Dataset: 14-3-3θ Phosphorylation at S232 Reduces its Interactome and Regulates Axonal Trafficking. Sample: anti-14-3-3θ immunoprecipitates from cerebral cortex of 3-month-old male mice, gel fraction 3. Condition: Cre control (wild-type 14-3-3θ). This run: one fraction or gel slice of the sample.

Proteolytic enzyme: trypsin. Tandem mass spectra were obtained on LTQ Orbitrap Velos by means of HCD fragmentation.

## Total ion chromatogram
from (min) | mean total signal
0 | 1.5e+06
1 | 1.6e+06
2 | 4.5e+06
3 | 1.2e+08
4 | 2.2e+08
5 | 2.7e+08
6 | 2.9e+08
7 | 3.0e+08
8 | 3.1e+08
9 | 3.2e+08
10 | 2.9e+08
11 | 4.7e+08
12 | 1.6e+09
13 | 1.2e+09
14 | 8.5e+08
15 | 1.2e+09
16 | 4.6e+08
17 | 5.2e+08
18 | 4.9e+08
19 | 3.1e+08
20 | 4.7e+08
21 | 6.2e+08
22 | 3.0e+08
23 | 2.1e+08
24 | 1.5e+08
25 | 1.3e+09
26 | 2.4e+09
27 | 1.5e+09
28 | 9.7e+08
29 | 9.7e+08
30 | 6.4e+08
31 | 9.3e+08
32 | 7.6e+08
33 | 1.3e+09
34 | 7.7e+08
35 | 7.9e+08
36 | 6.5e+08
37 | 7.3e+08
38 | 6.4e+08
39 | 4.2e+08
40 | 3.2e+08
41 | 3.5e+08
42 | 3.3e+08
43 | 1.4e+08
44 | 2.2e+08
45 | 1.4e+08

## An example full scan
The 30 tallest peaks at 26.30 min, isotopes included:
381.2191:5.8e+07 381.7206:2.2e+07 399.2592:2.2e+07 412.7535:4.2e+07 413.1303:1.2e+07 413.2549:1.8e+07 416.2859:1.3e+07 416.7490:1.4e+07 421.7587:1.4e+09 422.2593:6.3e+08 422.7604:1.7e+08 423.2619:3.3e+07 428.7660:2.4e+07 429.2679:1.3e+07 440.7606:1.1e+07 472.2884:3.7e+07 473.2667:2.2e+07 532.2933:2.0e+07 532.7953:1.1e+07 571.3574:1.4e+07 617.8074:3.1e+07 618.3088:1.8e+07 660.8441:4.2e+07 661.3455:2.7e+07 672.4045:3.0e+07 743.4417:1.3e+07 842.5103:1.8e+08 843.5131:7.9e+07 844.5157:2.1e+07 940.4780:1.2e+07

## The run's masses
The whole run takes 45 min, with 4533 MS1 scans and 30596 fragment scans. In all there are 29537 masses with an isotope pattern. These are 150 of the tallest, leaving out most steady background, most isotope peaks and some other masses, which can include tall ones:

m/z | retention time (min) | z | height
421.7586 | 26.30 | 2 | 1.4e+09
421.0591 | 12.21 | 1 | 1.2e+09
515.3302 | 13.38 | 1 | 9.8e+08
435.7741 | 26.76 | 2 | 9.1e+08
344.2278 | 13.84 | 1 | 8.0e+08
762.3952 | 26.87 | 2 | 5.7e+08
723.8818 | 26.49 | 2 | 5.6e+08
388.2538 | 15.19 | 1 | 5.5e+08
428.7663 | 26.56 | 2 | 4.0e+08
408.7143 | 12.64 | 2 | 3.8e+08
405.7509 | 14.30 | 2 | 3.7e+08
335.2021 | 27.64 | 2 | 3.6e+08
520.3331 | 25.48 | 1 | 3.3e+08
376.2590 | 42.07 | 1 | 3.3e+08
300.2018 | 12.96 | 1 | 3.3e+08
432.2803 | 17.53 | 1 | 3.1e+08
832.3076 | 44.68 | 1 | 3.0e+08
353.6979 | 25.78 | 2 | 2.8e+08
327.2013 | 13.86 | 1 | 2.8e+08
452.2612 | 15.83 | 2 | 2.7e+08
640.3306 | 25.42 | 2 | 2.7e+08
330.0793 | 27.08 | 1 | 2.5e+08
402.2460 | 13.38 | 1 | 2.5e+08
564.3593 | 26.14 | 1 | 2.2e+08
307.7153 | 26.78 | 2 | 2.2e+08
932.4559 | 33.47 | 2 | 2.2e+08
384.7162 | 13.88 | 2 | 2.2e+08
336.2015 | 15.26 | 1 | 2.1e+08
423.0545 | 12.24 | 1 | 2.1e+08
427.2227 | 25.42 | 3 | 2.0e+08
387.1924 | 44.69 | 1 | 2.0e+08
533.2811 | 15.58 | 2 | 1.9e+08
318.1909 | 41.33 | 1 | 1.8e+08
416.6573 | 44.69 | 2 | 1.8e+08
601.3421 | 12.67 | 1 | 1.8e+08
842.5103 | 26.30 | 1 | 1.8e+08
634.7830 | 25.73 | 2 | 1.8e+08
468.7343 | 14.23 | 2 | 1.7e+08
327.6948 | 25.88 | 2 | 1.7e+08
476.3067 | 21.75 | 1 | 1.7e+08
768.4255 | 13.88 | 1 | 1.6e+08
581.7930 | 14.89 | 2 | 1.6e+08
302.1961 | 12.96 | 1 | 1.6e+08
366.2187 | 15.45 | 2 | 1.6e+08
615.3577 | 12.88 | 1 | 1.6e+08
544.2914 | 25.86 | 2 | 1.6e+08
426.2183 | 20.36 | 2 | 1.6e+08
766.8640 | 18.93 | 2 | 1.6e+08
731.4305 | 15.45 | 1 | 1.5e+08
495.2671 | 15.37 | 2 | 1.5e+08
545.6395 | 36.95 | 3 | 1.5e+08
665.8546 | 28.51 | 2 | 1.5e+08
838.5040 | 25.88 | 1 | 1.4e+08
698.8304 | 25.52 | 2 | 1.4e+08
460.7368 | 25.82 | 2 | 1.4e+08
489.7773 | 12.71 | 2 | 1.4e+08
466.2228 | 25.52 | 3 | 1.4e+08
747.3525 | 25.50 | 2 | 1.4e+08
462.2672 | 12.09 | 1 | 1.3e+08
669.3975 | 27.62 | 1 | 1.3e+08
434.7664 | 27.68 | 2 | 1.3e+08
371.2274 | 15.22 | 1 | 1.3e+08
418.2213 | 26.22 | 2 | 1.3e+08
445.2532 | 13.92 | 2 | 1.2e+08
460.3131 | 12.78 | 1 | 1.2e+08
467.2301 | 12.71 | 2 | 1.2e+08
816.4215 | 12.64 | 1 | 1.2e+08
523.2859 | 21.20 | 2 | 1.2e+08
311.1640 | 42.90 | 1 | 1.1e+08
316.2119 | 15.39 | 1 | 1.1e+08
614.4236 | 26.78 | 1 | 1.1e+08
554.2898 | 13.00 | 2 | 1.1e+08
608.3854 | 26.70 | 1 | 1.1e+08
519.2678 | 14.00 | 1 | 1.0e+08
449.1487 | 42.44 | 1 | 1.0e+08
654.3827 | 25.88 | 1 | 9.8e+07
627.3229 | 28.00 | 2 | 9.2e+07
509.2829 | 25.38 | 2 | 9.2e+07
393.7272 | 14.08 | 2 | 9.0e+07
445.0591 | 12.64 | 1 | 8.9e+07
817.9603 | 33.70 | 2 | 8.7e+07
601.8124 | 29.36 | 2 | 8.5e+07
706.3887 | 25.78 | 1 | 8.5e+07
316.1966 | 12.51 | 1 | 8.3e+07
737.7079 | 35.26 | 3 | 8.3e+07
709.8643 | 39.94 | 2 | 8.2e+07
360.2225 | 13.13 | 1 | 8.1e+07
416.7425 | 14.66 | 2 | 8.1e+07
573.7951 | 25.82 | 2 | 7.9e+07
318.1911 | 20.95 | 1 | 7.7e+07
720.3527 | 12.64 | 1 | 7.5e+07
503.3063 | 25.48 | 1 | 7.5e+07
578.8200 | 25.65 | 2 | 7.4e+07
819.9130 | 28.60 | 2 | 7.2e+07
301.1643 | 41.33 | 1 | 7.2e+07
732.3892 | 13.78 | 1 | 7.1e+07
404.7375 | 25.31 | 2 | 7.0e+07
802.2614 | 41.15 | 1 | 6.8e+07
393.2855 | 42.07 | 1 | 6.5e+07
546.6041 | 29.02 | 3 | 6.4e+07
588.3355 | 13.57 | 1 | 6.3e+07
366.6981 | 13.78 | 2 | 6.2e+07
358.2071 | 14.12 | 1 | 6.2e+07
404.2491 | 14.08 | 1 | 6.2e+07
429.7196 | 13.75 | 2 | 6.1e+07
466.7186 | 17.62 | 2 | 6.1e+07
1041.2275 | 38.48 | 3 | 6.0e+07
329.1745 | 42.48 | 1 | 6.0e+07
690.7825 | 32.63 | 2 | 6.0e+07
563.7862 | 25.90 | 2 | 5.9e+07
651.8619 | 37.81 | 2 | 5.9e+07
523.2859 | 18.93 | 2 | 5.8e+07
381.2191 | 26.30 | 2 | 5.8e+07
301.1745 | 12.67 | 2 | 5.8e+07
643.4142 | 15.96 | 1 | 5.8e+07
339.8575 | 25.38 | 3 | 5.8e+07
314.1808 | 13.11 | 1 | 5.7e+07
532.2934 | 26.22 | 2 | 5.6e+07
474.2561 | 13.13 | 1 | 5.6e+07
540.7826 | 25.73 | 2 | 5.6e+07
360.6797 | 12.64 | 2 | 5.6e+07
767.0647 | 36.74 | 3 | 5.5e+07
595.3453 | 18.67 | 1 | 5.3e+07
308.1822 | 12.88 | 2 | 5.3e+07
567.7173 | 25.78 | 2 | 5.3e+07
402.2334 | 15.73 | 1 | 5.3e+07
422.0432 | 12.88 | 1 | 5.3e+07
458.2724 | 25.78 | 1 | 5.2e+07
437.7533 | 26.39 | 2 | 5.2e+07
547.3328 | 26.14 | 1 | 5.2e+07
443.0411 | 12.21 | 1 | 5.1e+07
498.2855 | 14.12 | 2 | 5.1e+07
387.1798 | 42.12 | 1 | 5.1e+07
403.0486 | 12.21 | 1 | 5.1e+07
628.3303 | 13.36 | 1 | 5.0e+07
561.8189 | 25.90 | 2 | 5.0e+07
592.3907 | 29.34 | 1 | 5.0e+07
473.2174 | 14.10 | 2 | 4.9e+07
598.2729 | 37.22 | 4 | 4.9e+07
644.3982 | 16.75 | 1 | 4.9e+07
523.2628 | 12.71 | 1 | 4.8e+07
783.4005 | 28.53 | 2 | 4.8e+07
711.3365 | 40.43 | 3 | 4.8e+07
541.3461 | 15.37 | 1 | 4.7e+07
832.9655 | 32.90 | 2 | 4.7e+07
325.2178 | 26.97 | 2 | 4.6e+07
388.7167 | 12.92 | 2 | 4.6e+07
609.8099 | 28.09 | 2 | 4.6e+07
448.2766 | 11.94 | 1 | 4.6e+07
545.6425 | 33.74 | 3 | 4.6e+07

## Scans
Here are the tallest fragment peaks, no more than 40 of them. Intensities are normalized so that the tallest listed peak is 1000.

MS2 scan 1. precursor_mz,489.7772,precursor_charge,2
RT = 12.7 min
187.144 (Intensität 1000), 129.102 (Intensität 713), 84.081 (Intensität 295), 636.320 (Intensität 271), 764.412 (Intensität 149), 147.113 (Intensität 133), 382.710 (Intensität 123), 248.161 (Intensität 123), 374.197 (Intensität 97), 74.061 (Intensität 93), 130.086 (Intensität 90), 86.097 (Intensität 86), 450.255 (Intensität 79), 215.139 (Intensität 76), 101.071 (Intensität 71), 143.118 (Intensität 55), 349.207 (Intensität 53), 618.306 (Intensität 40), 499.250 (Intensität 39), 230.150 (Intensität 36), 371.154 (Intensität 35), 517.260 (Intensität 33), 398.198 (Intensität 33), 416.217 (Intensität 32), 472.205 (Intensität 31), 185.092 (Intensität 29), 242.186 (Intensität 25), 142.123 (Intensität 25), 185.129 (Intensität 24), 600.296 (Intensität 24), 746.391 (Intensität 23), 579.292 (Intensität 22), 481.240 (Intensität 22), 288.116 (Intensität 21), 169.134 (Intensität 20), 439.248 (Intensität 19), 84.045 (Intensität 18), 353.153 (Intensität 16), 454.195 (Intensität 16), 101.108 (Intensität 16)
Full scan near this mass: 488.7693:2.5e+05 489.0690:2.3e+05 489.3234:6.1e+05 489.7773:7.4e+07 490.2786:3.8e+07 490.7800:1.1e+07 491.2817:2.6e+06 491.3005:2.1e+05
Sequence: TLKGETTTK, 99%
From: Immunoglobulin G-binding protein G (spg, P06654, Streptococcus sp.), a common contaminant
Fragment matches:
mz,ion
74.06,a1
84.05,E-H2O immonium
84.08,K-NH3 immonium
86.10,L/I immonium
101.11,K immonium
129.10,y1-H2O
130.09,y1-NH3
147.11,y1
187.14,a2
215.14,b2
230.15,y2-H2O
242.19,LK internal
248.16,y2
288.12,GET internal
349.21,y3
374.20,y7-NH3 2+
382.71,y7 2+
439.25,y8 2+
450.26,y4
579.29,y5
618.31,y6-H2O
636.32,y6
746.39,y7-H2O
764.41,y7

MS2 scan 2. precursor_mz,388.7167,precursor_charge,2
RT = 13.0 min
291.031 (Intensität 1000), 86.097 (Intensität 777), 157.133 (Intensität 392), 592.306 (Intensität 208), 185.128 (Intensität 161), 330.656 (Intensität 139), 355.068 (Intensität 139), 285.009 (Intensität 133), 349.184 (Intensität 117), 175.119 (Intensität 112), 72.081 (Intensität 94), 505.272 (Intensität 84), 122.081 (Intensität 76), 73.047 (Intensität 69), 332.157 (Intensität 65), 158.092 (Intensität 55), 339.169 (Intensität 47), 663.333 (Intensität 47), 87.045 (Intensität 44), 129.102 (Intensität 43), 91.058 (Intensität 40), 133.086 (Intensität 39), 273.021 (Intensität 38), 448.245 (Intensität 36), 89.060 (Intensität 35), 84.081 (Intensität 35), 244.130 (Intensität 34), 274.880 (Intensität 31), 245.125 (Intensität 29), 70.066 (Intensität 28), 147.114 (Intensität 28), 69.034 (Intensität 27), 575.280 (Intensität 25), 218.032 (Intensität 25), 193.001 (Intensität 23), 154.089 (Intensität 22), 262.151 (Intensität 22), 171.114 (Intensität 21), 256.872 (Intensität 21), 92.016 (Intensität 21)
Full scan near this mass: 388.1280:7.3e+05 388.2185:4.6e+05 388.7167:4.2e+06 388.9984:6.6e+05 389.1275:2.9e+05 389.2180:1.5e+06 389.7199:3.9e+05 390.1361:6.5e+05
Sequence: LASGVSSR, 99%
Fragment matches:
mz,ion
72.08,V immonium
86.10,L/I immonium
157.13,a2
158.09,y1-NH3
175.12,y1
185.13,b2
244.13,SGV internal
245.13,y2-NH3
262.15,y2
332.16,y3-NH3
349.18,y3
448.25,y4
505.27,y5
575.28,y6-NH3
592.31,y6

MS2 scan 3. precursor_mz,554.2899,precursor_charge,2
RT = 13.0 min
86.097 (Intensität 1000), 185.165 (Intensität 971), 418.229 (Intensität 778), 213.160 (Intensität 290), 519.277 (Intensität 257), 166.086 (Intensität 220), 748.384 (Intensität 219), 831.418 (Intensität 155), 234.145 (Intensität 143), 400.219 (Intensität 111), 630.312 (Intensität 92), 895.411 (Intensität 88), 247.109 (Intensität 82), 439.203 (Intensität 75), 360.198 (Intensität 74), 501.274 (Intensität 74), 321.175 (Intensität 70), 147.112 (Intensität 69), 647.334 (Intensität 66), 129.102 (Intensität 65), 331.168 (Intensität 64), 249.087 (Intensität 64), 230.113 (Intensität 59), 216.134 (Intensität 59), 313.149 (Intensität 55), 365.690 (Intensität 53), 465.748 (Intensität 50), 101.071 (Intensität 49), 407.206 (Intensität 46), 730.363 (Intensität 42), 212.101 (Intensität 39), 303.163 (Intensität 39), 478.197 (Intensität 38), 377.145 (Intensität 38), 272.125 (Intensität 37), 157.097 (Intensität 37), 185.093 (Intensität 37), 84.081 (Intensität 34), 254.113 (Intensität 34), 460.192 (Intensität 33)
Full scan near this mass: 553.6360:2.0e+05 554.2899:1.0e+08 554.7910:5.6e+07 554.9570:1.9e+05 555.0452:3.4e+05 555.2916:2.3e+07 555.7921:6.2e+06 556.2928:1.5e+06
Sequence: IVM[+15.9949]TQTPSSK, 99%
Fragment matches:
mz,ion
84.08,K-NH3 immonium
86.10,L/I immonium
101.07,Q immonium
129.10,y1-H2O
147.11,y1
157.10,PS-CO internal
185.09,PS internal
185.17,a2
212.10,TQ-H2O internal
213.16,b2
216.13,y2-H2O
230.11,TQ internal
234.15,y2
247.11,VM[+15.9949] internal
254.11,PSS-H2O internal
272.13,PSS internal
303.16,y3-H2O
321.18,y3
360.20,b3
365.69,y7-H2O 2+
377.15,M[+15.9949]TQ internal
400.22,y4-H2O
418.23,y4
439.20,y8-H2O 2+
478.20,M[+15.9949]TQT internal
519.28,y5
630.31,y6-NH3
647.33,y6
730.36,y7-H2O
748.38,y7
831.42,y8-CH4SO
895.41,y8

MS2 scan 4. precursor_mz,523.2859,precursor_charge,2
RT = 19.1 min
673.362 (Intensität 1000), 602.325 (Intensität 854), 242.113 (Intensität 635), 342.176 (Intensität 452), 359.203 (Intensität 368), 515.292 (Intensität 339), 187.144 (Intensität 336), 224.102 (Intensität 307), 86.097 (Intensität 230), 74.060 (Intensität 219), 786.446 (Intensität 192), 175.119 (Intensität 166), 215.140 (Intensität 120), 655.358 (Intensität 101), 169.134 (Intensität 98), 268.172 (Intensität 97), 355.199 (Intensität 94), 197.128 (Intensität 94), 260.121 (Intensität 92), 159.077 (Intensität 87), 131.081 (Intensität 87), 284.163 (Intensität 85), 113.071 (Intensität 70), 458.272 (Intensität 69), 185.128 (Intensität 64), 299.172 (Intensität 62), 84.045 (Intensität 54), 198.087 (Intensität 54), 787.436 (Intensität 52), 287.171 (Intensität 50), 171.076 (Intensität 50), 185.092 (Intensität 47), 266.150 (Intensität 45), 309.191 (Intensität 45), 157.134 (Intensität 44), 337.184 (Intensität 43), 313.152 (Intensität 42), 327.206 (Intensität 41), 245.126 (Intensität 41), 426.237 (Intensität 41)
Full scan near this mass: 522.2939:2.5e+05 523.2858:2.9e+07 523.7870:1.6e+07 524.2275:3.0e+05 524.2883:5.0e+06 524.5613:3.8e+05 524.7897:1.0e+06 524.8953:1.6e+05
Sequence: ASTLASGVPSR, 99%
Fragment matches:
mz,ion
74.06,T immonium
86.10,L/I immonium
131.08,a2
157.13,LA-CO internal
159.08,b2
169.13,VP-CO internal
175.12,y1
185.09,PS internal
185.13,LA internal
187.14,TL-CO internal
197.13,VP internal
215.14,TL internal
242.11,b3-H2O
245.13,y2-NH3
260.12,b3
266.15,VPS-H2O internal
284.16,VPS internal
337.18,y7 2+
342.18,y3-NH3
355.20,b4-H2O
359.20,y3
426.24,b5-H2O
458.27,y4
515.29,y5
602.33,y6
655.36,y7-H2O
673.36,y7
786.45,y8

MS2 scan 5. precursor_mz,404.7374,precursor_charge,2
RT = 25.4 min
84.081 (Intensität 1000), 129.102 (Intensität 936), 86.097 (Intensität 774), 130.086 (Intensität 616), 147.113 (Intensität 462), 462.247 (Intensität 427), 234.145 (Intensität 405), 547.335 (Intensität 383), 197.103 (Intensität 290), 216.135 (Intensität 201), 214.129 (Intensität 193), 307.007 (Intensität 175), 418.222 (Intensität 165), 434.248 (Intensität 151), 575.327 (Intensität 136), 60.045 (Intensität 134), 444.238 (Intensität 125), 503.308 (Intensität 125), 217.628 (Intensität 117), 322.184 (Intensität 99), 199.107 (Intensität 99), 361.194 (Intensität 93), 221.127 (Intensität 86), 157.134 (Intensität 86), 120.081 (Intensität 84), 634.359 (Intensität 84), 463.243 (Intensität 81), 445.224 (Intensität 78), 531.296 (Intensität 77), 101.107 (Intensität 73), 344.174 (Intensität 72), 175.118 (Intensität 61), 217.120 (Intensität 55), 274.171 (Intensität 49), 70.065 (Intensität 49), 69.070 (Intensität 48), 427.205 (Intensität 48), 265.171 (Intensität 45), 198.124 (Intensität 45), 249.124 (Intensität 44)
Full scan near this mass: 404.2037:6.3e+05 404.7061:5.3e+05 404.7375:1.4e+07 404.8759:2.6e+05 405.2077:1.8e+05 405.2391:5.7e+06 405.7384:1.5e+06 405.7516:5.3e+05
Sequence: GRFTISK, 95%
Fragment matches:
mz,ion
60.05,S immonium
84.08,K-NH3 immonium
86.10,L/I immonium
101.11,K immonium
120.08,F immonium
129.10,y1-H2O
130.09,y1-NH3
147.11,y1
197.10,b2-NH3
214.13,b2
216.14,y2-H2O
217.12,y2-NH3
221.13,FT-CO internal
234.15,y2
249.12,FT internal
344.17,b3-NH3
361.19,b3
434.25,a4
444.24,b4-H2O
445.22,b4-NH3
462.25,b4
547.34,a5
575.33,b5

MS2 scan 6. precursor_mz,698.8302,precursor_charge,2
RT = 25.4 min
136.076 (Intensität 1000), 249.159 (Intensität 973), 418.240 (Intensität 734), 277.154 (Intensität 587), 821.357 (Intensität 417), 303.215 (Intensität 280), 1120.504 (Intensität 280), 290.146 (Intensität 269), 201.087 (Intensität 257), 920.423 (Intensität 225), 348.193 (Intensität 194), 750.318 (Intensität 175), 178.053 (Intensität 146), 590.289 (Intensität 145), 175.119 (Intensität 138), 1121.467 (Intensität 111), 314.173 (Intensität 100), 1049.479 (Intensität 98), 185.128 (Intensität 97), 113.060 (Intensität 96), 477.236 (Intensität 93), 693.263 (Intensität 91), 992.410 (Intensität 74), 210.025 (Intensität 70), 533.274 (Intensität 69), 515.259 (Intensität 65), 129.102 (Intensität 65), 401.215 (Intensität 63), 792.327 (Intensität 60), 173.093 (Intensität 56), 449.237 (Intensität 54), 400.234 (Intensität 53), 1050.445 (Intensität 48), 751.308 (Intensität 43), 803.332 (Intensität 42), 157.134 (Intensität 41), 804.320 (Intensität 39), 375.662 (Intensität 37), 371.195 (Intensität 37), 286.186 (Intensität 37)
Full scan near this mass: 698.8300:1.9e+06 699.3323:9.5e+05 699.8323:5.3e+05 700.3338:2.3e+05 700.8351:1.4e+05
Sequence: YLAEVAC[+57.0215]GDDRK, 99%
From: 14-3-3 protein theta (Ywhaq, P68254)
Fragment matches:
mz,ion
129.10,y1-H2O
136.08,Y immonium
157.13,LA-CO internal
173.09,AE-CO internal
185.13,LA internal
201.09,AE internal
249.16,a2
277.15,b2
286.19,y2-NH3
303.22,y2
314.17,LAE internal
348.19,b3
371.20,AEVA internal
375.66,y6 2+
400.23,y3-H2O
401.22,y3-NH3
418.24,y3
449.24,a4
477.24,b4
515.26,y4-H2O
533.27,y4
590.29,y5
750.32,y6
804.32,y7-NH3
821.36,y7
920.42,y8
1049.48,y9
1120.50,y10

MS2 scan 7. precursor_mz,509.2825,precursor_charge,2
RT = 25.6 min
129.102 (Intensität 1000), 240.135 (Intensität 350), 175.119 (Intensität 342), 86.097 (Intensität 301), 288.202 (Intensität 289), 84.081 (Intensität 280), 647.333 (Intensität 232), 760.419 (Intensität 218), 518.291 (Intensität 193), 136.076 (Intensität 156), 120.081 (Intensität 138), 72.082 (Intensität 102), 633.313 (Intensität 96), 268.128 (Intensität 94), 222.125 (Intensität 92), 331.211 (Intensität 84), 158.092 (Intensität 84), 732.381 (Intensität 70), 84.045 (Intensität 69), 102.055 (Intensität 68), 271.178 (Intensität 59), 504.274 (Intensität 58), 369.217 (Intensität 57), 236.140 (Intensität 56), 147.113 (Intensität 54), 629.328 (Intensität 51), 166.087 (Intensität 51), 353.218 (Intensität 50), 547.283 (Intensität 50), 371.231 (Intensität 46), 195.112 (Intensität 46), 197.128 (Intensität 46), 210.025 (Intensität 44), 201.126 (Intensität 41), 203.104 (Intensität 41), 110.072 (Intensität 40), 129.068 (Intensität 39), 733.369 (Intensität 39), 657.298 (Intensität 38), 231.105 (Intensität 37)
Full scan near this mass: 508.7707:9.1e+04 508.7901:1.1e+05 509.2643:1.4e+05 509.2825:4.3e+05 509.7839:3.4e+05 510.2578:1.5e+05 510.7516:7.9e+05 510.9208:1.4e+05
Sequence: EKIETELR, 98%
From: 14-3-3 protein zeta/delta (Ywhaz, P63101)
Fragment matches:
mz,ion
84.05,E-H2O immonium
84.08,K-NH3 immonium
86.10,L/I immonium
102.06,a1
158.09,y1-NH3
175.12,y1
240.14,b2-H2O
271.18,y2-NH3
288.20,y2
353.22,b3-H2O
371.23,b3
518.29,y4
629.33,y5-H2O
647.33,y5
760.42,y6

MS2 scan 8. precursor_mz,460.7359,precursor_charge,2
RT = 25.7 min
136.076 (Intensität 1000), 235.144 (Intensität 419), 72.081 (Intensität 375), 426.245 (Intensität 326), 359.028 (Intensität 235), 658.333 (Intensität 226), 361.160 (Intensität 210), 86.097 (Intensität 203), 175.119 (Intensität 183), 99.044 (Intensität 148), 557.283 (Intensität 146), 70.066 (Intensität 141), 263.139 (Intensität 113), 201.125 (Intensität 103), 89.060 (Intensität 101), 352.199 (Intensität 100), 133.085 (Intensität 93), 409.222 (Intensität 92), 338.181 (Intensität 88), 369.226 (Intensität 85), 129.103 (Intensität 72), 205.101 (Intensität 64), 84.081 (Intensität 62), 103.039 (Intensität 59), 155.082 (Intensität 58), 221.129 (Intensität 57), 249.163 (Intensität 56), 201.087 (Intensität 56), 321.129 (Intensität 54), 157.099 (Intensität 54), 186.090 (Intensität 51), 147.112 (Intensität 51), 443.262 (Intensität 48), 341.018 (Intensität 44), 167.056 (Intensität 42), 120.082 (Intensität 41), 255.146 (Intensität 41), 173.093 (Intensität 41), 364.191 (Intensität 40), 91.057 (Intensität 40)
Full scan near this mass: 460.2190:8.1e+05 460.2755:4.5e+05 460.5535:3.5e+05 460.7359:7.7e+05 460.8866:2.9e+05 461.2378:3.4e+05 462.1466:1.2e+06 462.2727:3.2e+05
Sequence: VYTMGPPR, 99%
Fragment matches:
mz,ion
70.07,P immonium
72.08,V immonium
136.08,Y immonium
155.08,GP internal
175.12,y1
235.14,a2
255.15,y2-NH3
263.14,b2
352.20,y3-NH3
369.23,y3
409.22,y4-NH3
426.25,y4
557.28,y5
658.33,y6

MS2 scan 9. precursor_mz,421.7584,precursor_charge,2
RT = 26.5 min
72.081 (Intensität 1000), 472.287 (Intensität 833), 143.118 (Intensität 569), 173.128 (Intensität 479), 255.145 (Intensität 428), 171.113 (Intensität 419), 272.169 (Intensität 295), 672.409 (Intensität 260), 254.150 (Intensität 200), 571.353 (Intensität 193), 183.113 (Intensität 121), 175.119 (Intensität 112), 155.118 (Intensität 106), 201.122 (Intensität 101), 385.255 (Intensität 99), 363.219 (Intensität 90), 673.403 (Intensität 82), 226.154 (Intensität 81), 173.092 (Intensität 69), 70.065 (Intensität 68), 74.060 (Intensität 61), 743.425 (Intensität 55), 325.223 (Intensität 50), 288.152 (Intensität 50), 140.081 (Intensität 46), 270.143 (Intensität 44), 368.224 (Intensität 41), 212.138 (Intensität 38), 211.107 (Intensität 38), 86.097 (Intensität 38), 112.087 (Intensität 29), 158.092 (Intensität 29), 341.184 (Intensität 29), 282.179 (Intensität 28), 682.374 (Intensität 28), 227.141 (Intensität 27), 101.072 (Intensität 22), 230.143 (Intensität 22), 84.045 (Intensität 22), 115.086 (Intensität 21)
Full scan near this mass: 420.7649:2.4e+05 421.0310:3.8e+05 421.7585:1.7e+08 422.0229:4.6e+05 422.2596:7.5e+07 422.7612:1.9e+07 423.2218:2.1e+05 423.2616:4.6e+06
Sequence: VATVSLPR, 99%
From: Trypsin (P00761, Sus scrofa), a common contaminant
Fragment matches:
mz,ion
70.07,P immonium
72.08,V immonium
74.06,T immonium
86.10,L/I immonium
112.09,R-NH3 immonium
143.12,a2
158.09,y1-NH3
171.11,b2
173.09,AT internal
173.13,TV-CO internal
175.12,y1
183.11,TV-H2O internal
201.12,TV internal
254.15,b3-H2O
255.15,y2-NH3
272.17,y2
363.22,y7-H2O 2+
385.26,y3
472.29,y4
672.41,y6

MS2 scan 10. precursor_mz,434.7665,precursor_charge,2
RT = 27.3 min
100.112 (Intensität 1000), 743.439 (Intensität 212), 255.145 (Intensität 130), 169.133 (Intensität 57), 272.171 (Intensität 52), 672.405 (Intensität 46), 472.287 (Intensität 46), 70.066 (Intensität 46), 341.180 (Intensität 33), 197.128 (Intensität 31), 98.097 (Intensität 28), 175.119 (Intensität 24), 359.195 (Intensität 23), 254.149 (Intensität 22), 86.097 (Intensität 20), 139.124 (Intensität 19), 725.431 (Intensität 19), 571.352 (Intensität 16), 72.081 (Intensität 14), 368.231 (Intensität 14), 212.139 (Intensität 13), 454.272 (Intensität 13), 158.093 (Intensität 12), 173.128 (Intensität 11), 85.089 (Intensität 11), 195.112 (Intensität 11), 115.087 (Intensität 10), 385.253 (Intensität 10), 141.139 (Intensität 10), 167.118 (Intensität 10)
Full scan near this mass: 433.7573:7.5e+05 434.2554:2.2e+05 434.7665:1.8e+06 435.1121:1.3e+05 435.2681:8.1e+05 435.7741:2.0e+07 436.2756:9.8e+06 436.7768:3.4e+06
Sequence: LSPVISPR, 95%
From: Phosphodiesterase (Pde4d, F6QFD1)
Fragment matches:
mz,ion
70.07,P immonium
72.08,V immonium
86.10,L/I immonium
158.09,y1-NH3
173.13,a2
175.12,y1
255.15,y2-NH3
272.17,y2
454.27,y4-H2O
472.29,y4
571.35,y5

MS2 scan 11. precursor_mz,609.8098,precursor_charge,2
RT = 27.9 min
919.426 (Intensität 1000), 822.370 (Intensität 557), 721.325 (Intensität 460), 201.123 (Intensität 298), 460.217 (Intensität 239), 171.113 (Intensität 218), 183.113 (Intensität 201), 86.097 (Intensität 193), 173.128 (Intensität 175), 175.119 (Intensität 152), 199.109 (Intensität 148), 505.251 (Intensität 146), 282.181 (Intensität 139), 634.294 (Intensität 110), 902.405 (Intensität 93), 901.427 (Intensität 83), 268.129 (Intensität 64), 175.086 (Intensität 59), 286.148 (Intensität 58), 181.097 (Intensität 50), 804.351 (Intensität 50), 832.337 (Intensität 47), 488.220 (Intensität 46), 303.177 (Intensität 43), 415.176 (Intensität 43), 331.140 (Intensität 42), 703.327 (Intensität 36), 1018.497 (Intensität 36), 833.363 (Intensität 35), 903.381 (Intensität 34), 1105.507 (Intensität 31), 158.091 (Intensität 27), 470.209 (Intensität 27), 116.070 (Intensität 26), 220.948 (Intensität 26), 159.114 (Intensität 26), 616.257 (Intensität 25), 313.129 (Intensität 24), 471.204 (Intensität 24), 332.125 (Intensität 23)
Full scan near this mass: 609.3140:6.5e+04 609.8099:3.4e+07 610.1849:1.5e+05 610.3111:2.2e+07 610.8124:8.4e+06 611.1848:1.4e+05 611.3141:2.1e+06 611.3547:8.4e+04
Sequence: LSVPTSEW[+15.9949]QR, 90%
Fragment matches:
mz,ion
86.10,L/I immonium
158.09,y1-NH3
171.11,PT-CO internal
173.13,a2
175.12,y1
181.10,PT-H2O internal
183.11,b2-H2O
199.11,PT internal
201.12,b2
282.18,b3-H2O
286.15,y2-NH3
303.18,y2
331.14,W[+15.9949]Q internal
332.13,EW[+15.9949] internal
460.22,y7 2+
488.22,y3-NH3
505.25,y3
634.29,y4
721.33,y5
822.37,y6
902.41,y7-NH3
919.43,y7
1018.50,y8

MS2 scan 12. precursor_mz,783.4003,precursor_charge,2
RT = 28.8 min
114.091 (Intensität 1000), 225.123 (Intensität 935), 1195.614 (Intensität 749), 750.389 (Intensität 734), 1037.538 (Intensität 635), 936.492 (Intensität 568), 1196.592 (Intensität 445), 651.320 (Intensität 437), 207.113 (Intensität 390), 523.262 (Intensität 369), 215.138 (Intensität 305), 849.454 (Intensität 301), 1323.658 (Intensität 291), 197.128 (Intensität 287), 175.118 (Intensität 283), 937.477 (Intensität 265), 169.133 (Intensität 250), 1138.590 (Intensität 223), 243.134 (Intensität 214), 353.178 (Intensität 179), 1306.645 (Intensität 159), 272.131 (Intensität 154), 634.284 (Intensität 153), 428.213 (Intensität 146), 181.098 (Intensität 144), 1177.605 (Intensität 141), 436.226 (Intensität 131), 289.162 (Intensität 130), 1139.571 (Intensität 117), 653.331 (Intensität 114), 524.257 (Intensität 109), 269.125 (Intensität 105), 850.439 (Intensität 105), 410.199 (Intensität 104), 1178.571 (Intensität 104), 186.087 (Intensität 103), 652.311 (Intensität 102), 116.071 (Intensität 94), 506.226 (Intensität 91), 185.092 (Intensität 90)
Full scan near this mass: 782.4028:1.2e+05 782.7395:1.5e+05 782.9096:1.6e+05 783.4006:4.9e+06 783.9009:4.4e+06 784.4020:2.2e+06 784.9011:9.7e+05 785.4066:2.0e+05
Sequence: [+42.0106]-VTQGTTSVVQSFNR, 85%
Fragment matches:
mz,ion
114.09,a1
175.12,y1
186.09,QG internal
215.14,a2
225.12,b2-H2O
243.13,b2
272.13,y2-NH3
289.16,y2
353.18,b3-H2O
410.20,b4-H2O
428.21,b4
436.23,y3
523.26,y4
651.32,y5
653.33,y12-H2O 2+
750.39,y6
849.45,y7
936.49,y8
1037.54,y9
1138.59,y10
1177.61,y11-H2O
1178.57,y11-NH3
1195.61,y11
1306.65,y12-NH3
1323.66,y12

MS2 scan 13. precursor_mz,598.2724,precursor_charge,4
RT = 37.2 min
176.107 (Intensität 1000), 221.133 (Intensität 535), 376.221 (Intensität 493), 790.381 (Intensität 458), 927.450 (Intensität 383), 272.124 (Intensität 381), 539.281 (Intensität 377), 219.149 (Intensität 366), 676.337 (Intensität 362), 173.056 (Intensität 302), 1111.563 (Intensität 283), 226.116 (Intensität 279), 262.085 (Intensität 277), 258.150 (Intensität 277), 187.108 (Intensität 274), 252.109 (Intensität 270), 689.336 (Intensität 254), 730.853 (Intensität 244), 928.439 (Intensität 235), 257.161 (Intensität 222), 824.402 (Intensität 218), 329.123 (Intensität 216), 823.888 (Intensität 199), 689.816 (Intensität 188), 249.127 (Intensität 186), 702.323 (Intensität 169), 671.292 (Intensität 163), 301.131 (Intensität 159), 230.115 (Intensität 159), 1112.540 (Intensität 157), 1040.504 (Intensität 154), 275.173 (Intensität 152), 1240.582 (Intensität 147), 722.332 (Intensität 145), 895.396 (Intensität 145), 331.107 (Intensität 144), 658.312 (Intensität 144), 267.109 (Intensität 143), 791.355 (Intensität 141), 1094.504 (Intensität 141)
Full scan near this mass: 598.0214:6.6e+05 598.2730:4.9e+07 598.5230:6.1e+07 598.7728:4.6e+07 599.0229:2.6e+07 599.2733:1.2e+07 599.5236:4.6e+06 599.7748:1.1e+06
Sequence: GDVFTC[+57.0215]SVM[+15.9949]HEALHNHYTQK, 99%
Fragment matches:
mz,ion
173.06,b2
226.12,y5 3+
257.16,y2-H2O
272.12,b3
275.17,y2
376.22,y3
539.28,y4
676.34,y5
689.34,y11 2+
790.38,y6
927.45,y7
1111.56,y9

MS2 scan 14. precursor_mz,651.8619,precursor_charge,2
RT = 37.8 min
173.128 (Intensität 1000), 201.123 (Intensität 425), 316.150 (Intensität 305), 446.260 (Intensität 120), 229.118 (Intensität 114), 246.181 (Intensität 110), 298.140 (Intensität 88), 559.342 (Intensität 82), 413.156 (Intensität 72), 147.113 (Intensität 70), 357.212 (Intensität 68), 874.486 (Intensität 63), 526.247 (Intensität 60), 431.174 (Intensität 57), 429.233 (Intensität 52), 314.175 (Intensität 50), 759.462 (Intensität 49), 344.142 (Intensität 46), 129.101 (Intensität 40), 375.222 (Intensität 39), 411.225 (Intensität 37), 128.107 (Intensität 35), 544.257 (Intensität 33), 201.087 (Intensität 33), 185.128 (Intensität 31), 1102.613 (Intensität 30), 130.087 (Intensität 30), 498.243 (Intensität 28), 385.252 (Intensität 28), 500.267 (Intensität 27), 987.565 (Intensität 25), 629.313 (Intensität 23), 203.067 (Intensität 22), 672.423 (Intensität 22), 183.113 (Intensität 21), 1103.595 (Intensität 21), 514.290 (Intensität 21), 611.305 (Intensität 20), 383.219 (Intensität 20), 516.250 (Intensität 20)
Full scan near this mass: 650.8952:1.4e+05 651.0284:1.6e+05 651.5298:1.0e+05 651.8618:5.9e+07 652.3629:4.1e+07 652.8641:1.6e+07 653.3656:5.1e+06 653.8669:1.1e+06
Sequence: SLDLDSIIAEVK, 99%
From: Keratin, type II cytoskeletal 1 (KRT1, P04264, Homo sapiens) (or a close relative), a common contaminant
Fragment matches:
mz,ion
129.10,y1-H2O
130.09,y1-NH3
147.11,y1
173.13,a2
183.11,b2-H2O
185.13,IA internal
201.09,AE internal
201.12,b2
203.07,DS internal
229.12,LD internal
246.18,y2
298.14,b3-H2O
316.15,b3
344.14,DLD internal
357.21,y3-H2O
375.22,y3
411.23,b4-H2O
429.23,b4
431.17,DLDS internal
446.26,y4
526.25,b5-H2O
544.26,b5
559.34,y5
672.42,y6
759.46,y7
874.49,y8
987.57,y9

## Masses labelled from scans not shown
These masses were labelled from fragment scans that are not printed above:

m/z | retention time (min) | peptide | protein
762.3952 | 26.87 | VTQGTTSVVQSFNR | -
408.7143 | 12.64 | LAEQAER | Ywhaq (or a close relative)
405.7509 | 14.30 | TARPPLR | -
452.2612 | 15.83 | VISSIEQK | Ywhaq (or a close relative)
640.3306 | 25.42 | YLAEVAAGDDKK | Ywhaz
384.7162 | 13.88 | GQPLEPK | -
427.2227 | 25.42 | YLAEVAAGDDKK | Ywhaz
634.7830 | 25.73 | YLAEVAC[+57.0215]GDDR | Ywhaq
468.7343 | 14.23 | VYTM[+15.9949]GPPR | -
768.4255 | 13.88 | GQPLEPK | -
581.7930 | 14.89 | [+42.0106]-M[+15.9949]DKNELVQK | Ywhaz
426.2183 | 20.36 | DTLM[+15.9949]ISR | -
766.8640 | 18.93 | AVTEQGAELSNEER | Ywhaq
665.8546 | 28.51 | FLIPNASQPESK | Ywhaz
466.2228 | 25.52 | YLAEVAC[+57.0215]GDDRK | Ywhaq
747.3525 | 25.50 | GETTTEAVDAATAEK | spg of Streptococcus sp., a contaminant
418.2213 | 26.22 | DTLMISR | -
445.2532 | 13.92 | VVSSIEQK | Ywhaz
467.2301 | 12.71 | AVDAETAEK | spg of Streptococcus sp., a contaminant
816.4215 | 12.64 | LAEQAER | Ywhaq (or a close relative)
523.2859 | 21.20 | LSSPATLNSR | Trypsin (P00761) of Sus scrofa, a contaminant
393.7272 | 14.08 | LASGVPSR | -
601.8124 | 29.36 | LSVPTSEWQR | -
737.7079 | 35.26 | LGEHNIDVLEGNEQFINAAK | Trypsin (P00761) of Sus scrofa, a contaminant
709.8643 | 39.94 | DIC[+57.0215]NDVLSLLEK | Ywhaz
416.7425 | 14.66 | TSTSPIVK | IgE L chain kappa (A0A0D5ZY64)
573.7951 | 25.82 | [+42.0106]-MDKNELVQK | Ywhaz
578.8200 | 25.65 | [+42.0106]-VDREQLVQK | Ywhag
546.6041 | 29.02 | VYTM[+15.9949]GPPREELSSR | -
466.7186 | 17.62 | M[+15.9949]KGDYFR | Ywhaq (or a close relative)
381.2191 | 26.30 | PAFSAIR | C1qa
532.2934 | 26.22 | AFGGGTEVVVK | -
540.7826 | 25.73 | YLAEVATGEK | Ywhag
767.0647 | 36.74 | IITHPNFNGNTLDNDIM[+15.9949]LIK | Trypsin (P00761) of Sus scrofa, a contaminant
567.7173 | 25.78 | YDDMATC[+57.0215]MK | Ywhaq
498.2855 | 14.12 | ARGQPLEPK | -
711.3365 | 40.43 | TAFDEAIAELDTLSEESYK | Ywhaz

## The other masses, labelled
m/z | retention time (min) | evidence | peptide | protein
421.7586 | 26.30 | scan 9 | VATVSLPR | Trypsin (P00761) of Sus scrofa, a contaminant
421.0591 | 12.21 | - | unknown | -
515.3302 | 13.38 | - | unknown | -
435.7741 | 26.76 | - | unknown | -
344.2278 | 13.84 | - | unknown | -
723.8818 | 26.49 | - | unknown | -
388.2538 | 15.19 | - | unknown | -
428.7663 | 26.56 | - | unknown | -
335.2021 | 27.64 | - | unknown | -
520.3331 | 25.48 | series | probably an ethoxylated polymer, in a series with steps of C2H4O | -
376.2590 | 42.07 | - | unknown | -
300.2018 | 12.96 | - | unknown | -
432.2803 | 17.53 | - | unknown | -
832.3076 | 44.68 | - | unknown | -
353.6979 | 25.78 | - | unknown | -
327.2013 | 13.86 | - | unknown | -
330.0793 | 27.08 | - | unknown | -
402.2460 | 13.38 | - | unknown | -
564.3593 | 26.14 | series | probably an ethoxylated polymer, in a series with steps of C2H4O | -
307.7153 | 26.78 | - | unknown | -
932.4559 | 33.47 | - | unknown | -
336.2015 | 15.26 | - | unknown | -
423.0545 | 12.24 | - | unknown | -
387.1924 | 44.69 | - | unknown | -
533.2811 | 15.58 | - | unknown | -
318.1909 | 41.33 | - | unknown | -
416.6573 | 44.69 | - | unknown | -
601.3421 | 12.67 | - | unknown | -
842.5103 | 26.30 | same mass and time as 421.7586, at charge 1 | VATVSLPR | Trypsin (P00761) of Sus scrofa, a contaminant
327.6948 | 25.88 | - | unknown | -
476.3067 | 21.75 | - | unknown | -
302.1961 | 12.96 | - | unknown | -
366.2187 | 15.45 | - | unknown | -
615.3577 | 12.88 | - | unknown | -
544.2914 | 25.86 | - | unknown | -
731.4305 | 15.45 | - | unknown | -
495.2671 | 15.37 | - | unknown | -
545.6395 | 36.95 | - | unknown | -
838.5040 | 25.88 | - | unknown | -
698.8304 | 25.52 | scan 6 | YLAEVAC[+57.0215]GDDRK | Ywhaq
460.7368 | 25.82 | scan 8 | VYTMGPPR | -
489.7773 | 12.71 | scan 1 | TLKGETTTK | spg of Streptococcus sp., a contaminant
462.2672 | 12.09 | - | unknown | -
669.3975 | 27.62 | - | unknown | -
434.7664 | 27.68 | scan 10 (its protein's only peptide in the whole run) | LSPVISPR | Pde4d (rests on one peptide)
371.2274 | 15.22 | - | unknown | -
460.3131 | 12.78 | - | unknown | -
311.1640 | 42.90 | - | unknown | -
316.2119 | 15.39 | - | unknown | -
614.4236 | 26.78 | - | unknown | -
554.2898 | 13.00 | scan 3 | IVM[+15.9949]TQTPSSK | -
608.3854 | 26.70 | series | probably an ethoxylated polymer, in a series with steps of C2H4O | -
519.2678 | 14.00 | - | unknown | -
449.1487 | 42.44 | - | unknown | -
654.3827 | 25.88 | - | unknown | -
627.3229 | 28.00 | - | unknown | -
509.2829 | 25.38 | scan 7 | EKIETELR | Ywhaz
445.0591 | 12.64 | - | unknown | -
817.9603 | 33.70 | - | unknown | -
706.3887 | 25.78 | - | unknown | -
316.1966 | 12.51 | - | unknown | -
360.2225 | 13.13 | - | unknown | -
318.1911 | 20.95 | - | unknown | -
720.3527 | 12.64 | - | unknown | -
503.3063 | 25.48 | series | probably an ethoxylated polymer, in a series with steps of C2H4O | -
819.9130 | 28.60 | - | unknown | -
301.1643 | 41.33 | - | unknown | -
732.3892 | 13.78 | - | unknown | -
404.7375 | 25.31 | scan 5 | GRFTISK | -
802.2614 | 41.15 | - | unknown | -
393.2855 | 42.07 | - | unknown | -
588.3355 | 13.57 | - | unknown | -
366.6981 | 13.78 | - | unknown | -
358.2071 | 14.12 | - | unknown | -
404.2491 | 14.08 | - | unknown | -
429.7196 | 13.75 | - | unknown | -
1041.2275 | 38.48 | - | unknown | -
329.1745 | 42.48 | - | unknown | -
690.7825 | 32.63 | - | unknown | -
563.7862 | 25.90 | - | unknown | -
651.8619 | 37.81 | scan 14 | SLDLDSIIAEVK | KRT1 of Homo sapiens (or a close relative), a contaminant
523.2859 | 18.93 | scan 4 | ASTLASGVPSR | -
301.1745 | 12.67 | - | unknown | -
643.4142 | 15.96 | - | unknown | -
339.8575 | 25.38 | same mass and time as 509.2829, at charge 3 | EKIETELR | Ywhaz
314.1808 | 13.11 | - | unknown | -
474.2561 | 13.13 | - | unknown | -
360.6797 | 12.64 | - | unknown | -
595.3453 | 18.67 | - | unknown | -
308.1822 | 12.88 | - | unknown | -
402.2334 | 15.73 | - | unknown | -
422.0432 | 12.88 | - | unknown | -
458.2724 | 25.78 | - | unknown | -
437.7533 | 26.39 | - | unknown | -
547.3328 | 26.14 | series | probably an ethoxylated polymer, in a series with steps of C2H4O | -
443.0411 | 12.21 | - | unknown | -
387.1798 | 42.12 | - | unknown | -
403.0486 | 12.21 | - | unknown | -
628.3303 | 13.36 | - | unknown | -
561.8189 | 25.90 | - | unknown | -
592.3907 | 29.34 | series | probably an ethoxylated polymer, in a series with steps of C2H4O | -
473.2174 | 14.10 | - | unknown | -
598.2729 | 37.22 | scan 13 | GDVFTC[+57.0215]SVM[+15.9949]HEALHNHYTQK | -
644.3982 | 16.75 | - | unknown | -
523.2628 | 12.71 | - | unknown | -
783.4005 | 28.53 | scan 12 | [+42.0106]-VTQGTTSVVQSFNR | -
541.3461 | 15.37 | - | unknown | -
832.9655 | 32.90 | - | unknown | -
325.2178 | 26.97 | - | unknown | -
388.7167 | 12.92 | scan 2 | LASGVSSR | -
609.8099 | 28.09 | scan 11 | LSVPTSEW[+15.9949]QR | -
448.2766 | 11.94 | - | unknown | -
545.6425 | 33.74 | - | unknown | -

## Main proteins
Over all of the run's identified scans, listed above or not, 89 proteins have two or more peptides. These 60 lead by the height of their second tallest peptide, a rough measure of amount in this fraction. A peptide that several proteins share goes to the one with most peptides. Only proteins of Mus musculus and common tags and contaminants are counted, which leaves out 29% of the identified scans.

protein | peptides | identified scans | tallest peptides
14-3-3 protein theta (Ywhaq, P68254) | 37 | 625 | 3.8e+08 3.4e+08 2.7e+08
14-3-3 protein zeta/delta (Ywhaz, P63101) | 24 | 272 | 2.7e+08 1.6e+08 1.5e+08
Immunoglobulin G-binding protein G (spg, P06654, Streptococcus sp.), a common contaminant | 15 | 72 | 1.4e+08 1.4e+08 1.2e+08
Trypsin (P00761, Sus scrofa), a common contaminant | 26 | 224 | 1.4e+09 1.2e+08 8.3e+07
14-3-3 protein gamma (Ywhag, P61982) | 12 | 37 | 7.4e+07 5.6e+07 2.0e+07
Keratin, type I cytoskeletal 10 (KRT10, P13645, Homo sapiens), a common contaminant | 31 | 158 | 9.7e+07 3.1e+07 2.7e+07
Keratin, type II cytoskeletal 1 (KRT1, P04264, Homo sapiens), a common contaminant | 51 | 216 | 5.9e+07 3.0e+07 2.2e+07
14-3-3 protein epsilon (Ywhae, P62259) | 14 | 59 | 2.5e+07 2.4e+07 1.3e+07
Keratin, type I cytoskeletal 9 (KRT9, P35527, Homo sapiens), a common contaminant | 34 | 117 | 7.6e+07 2.2e+07 2.2e+07
Complement C1q subcomponent subunit C (C1qc, Q02105) | 8 | 79 | 2.5e+07 2.2e+07 1.7e+07
IgE L chain kappa (A0A0D5ZY64) | 20 | 91 | 8.1e+07 2.1e+07 1.1e+07
Complement C1q subcomponent subunit B (C1qb, P14106) | 10 | 102 | 2.9e+07 2.0e+07 1.4e+07
Complement C1q subcomponent subunit A (C1qa, P98086) | 8 | 49 | 5.8e+07 1.5e+07 1.2e+07
14-3-3 protein beta/alpha (Ywhab, Q9CQV8) | 9 | 60 | 1.5e+07 1.4e+07 1.2e+07
Glyceraldehyde-3-phosphate dehydrogenase (Gapdh, P16858) | 12 | 37 | 2.7e+07 1.3e+07 4.4e+06
Myelin basic protein (Mbp, P04370) | 5 | 34 | 8.9e+06 7.8e+06 5.5e+06
14-3-3 protein eta (Ywhah, P68510) | 9 | 23 | 2.4e+07 7.8e+06 1.7e+06
Immunoglobulin kappa variable 6-23 (Igkv6-23, A0A140T8N5) | 4 | 8 | 6.9e+06 6.0e+06 4.3e+06
Actin, cytoplasmic 2 (Actg1, P63260) (or a close relative) | 11 | 21 | 5.7e+06 5.5e+06 1.8e+06
Anti-human Langerin 2G3 lambda chain (G0YP42) | 4 | 7 | 5.7e+06 5.5e+06 1.1e+06
Immunoglobulin heavy constant gamma 2B (Ighg2b, P01867) | 6 | 23 | 5.5e+06 5.3e+06 5.0e+06
Keratin, type II cytoskeletal 2 epidermal (KRT2, P35908, Homo sapiens), a common contaminant | 25 | 70 | 8.3e+06 5.0e+06 4.3e+06
Tubulin beta-2A chain (Tubb2a, Q7TMM9) | 16 | 55 | 4.5e+06 4.1e+06 2.7e+06
Immunoglobulin kappa variable 8-28 (Igkv8-28, A0A0G2JE47) | 4 | 18 | 1.4e+07 3.1e+06 1.1e+06
Tubulin alpha-1A chain (Tuba1a, P68369) (or a close relative) | 12 | 28 | 5.0e+06 2.9e+06 2.1e+06
Calcium/calmodulin-dependent protein kinase type II subunit alpha (Camk2a, P11798) | 10 | 16 | 2.8e+06 2.5e+06 1.2e+06
Isoform 4 of Myelin basic protein (Mbp, P04370-4) | 2 | 4 | 5.2e+06 2.5e+06
Immunoglobulin kappa variable 4-57 (Igkv4-57, A0A0A6YYE7) | 3 | 17 | 5.7e+06 2.4e+06 1.9e+06
Myelin proteolipid protein (Plp1, P60202) | 4 | 11 | 2.5e+06 2.2e+06 1.5e+06
ADP/ATP translocase 1 (Slc25a4, P48962) | 7 | 17 | 2.2e+06 1.9e+06 1.7e+06
Tubulin beta-4B chain (Tubb4b, P68372) | 4 | 8 | 2.0e+06 1.7e+06 1.4e+06
Serine/threonine-protein kinase MARK1 (Mark1, Q8VHJ5) | 3 | 3 | 2.1e+06 1.7e+06 7.2e+05
B2 12-1 anti-human butyrylcholinesterase (BChE) light chain variable region (A0A0M4KPD8) | 2 | 9 | 2.9e+07 1.6e+06
Anti-colorectal carcinoma light chain (Q7TS98) | 3 | 5 | 3.4e+06 1.6e+06 1.3e+06
Ras-related protein Rab-3A (Rab3a, P63011) | 3 | 4 | 3.2e+06 1.6e+06 4.5e+05
Beta-globin (Hbbt1, A8DUK2) | 4 | 5 | 3.8e+06 1.4e+06 1.3e+06
Microtubule-associated protein 6 (Map6, Q7TSJ2) | 4 | 4 | 1.5e+06 1.4e+06 3.6e+05
trypsin (Try10, Q792Z1) | 3 | 13 | 3.0e+06 1.3e+06 1.1e+06
Keratin, type II cytoskeletal 5 (KRT5, P13647, Homo sapiens), a common contaminant | 5 | 10 | 2.0e+06 1.2e+06 6.5e+05
Keratin, type I cytoskeletal 14 (KRT14, P02533, Homo sapiens), a common contaminant | 5 | 8 | 2.4e+06 1.2e+06 6.6e+05
Tubulin polymerization-promoting protein (Tppp, Q7TQD2) | 3 | 10 | 1.5e+06 1.1e+06 9.4e+05
WD repeat-containing protein 37 (Wdr37, Q8CBE3) | 5 | 6 | 1.3e+06 9.4e+05 7.8e+05
ADP/ATP translocase 2 (Slc25a5, P51881) | 2 | 2 | 2.4e+06 9.3e+05
Ig-like domain-containing protein (I6L998) | 3 | 8 | 2.3e+06 9.1e+05 4.9e+05
Calcium/calmodulin-dependent protein kinase type II subunit beta (Camk2b, P28652) | 5 | 6 | 9.7e+05 9.0e+05 7.9e+05
Rho GTPase-activating protein 23 (Arhgap23, Q69ZH9) | 5 | 5 | 1.9e+06 8.9e+05 7.8e+05
Immunoglobulin kappa variable 12-44 (Igkv12-44, A0A140T8M2) | 2 | 5 | 1.0e+06 8.9e+05
Microtubule-associated protein 2 (Map2, P20357) | 6 | 8 | 1.6e+06 8.4e+05 7.5e+05
MAb 6H10 light chain (LC, A0A0U5BC76) | 2 | 5 | 9.4e+05 8.4e+05
Tubulin alpha-4A chain (Tuba4a, P68368) | 2 | 6 | 8.9e+05 8.1e+05
Ig kappa chain V-II region 7S34.1 (P01630) | 3 | 11 | 3.5e+06 7.9e+05 6.8e+05
Non-selective voltage-gated ion channel VDAC1 (Vdac1, Q60932) | 3 | 3 | 9.6e+05 7.9e+05 3.9e+05
ATP synthase F(1) complex subunit gamma, mitochondrial (Atp5f1c, Q91VR2) | 4 | 4 | 2.2e+06 7.6e+05 6.1e+05
Igk protein (Igk, I6L978) | 2 | 4 | 2.4e+06 7.6e+05
Immunoglobulin kappa variable 6-13 (Igkv6-13, A0A0G2JGY3) | 2 | 3 | 9.4e+05 7.6e+05
MAb 44B1 heavy chain (HC, A0A0E4B366) | 2 | 4 | 6.8e+06 7.5e+05
Keratin, type II cytoskeletal 5 (Krt5, Q922U2), a common contaminant | 4 | 6 | 1.9e+06 7.3e+05 6.0e+05
Solute carrier family 25 member 3 (Slc25a3, Q8VEM8) | 2 | 2 | 3.1e+06 7.3e+05
Guanine nucleotide-binding protein G(I)/G(S)/G(T) subunit beta-1 (Gnb1, P62874) | 4 | 6 | 1.1e+06 7.2e+05 6.8e+05
Histone H2A type 1-B (H2ac4, C0HKE1) (or a close relative) | 3 | 7 | 8.0e+05 6.8e+05 4.0e+05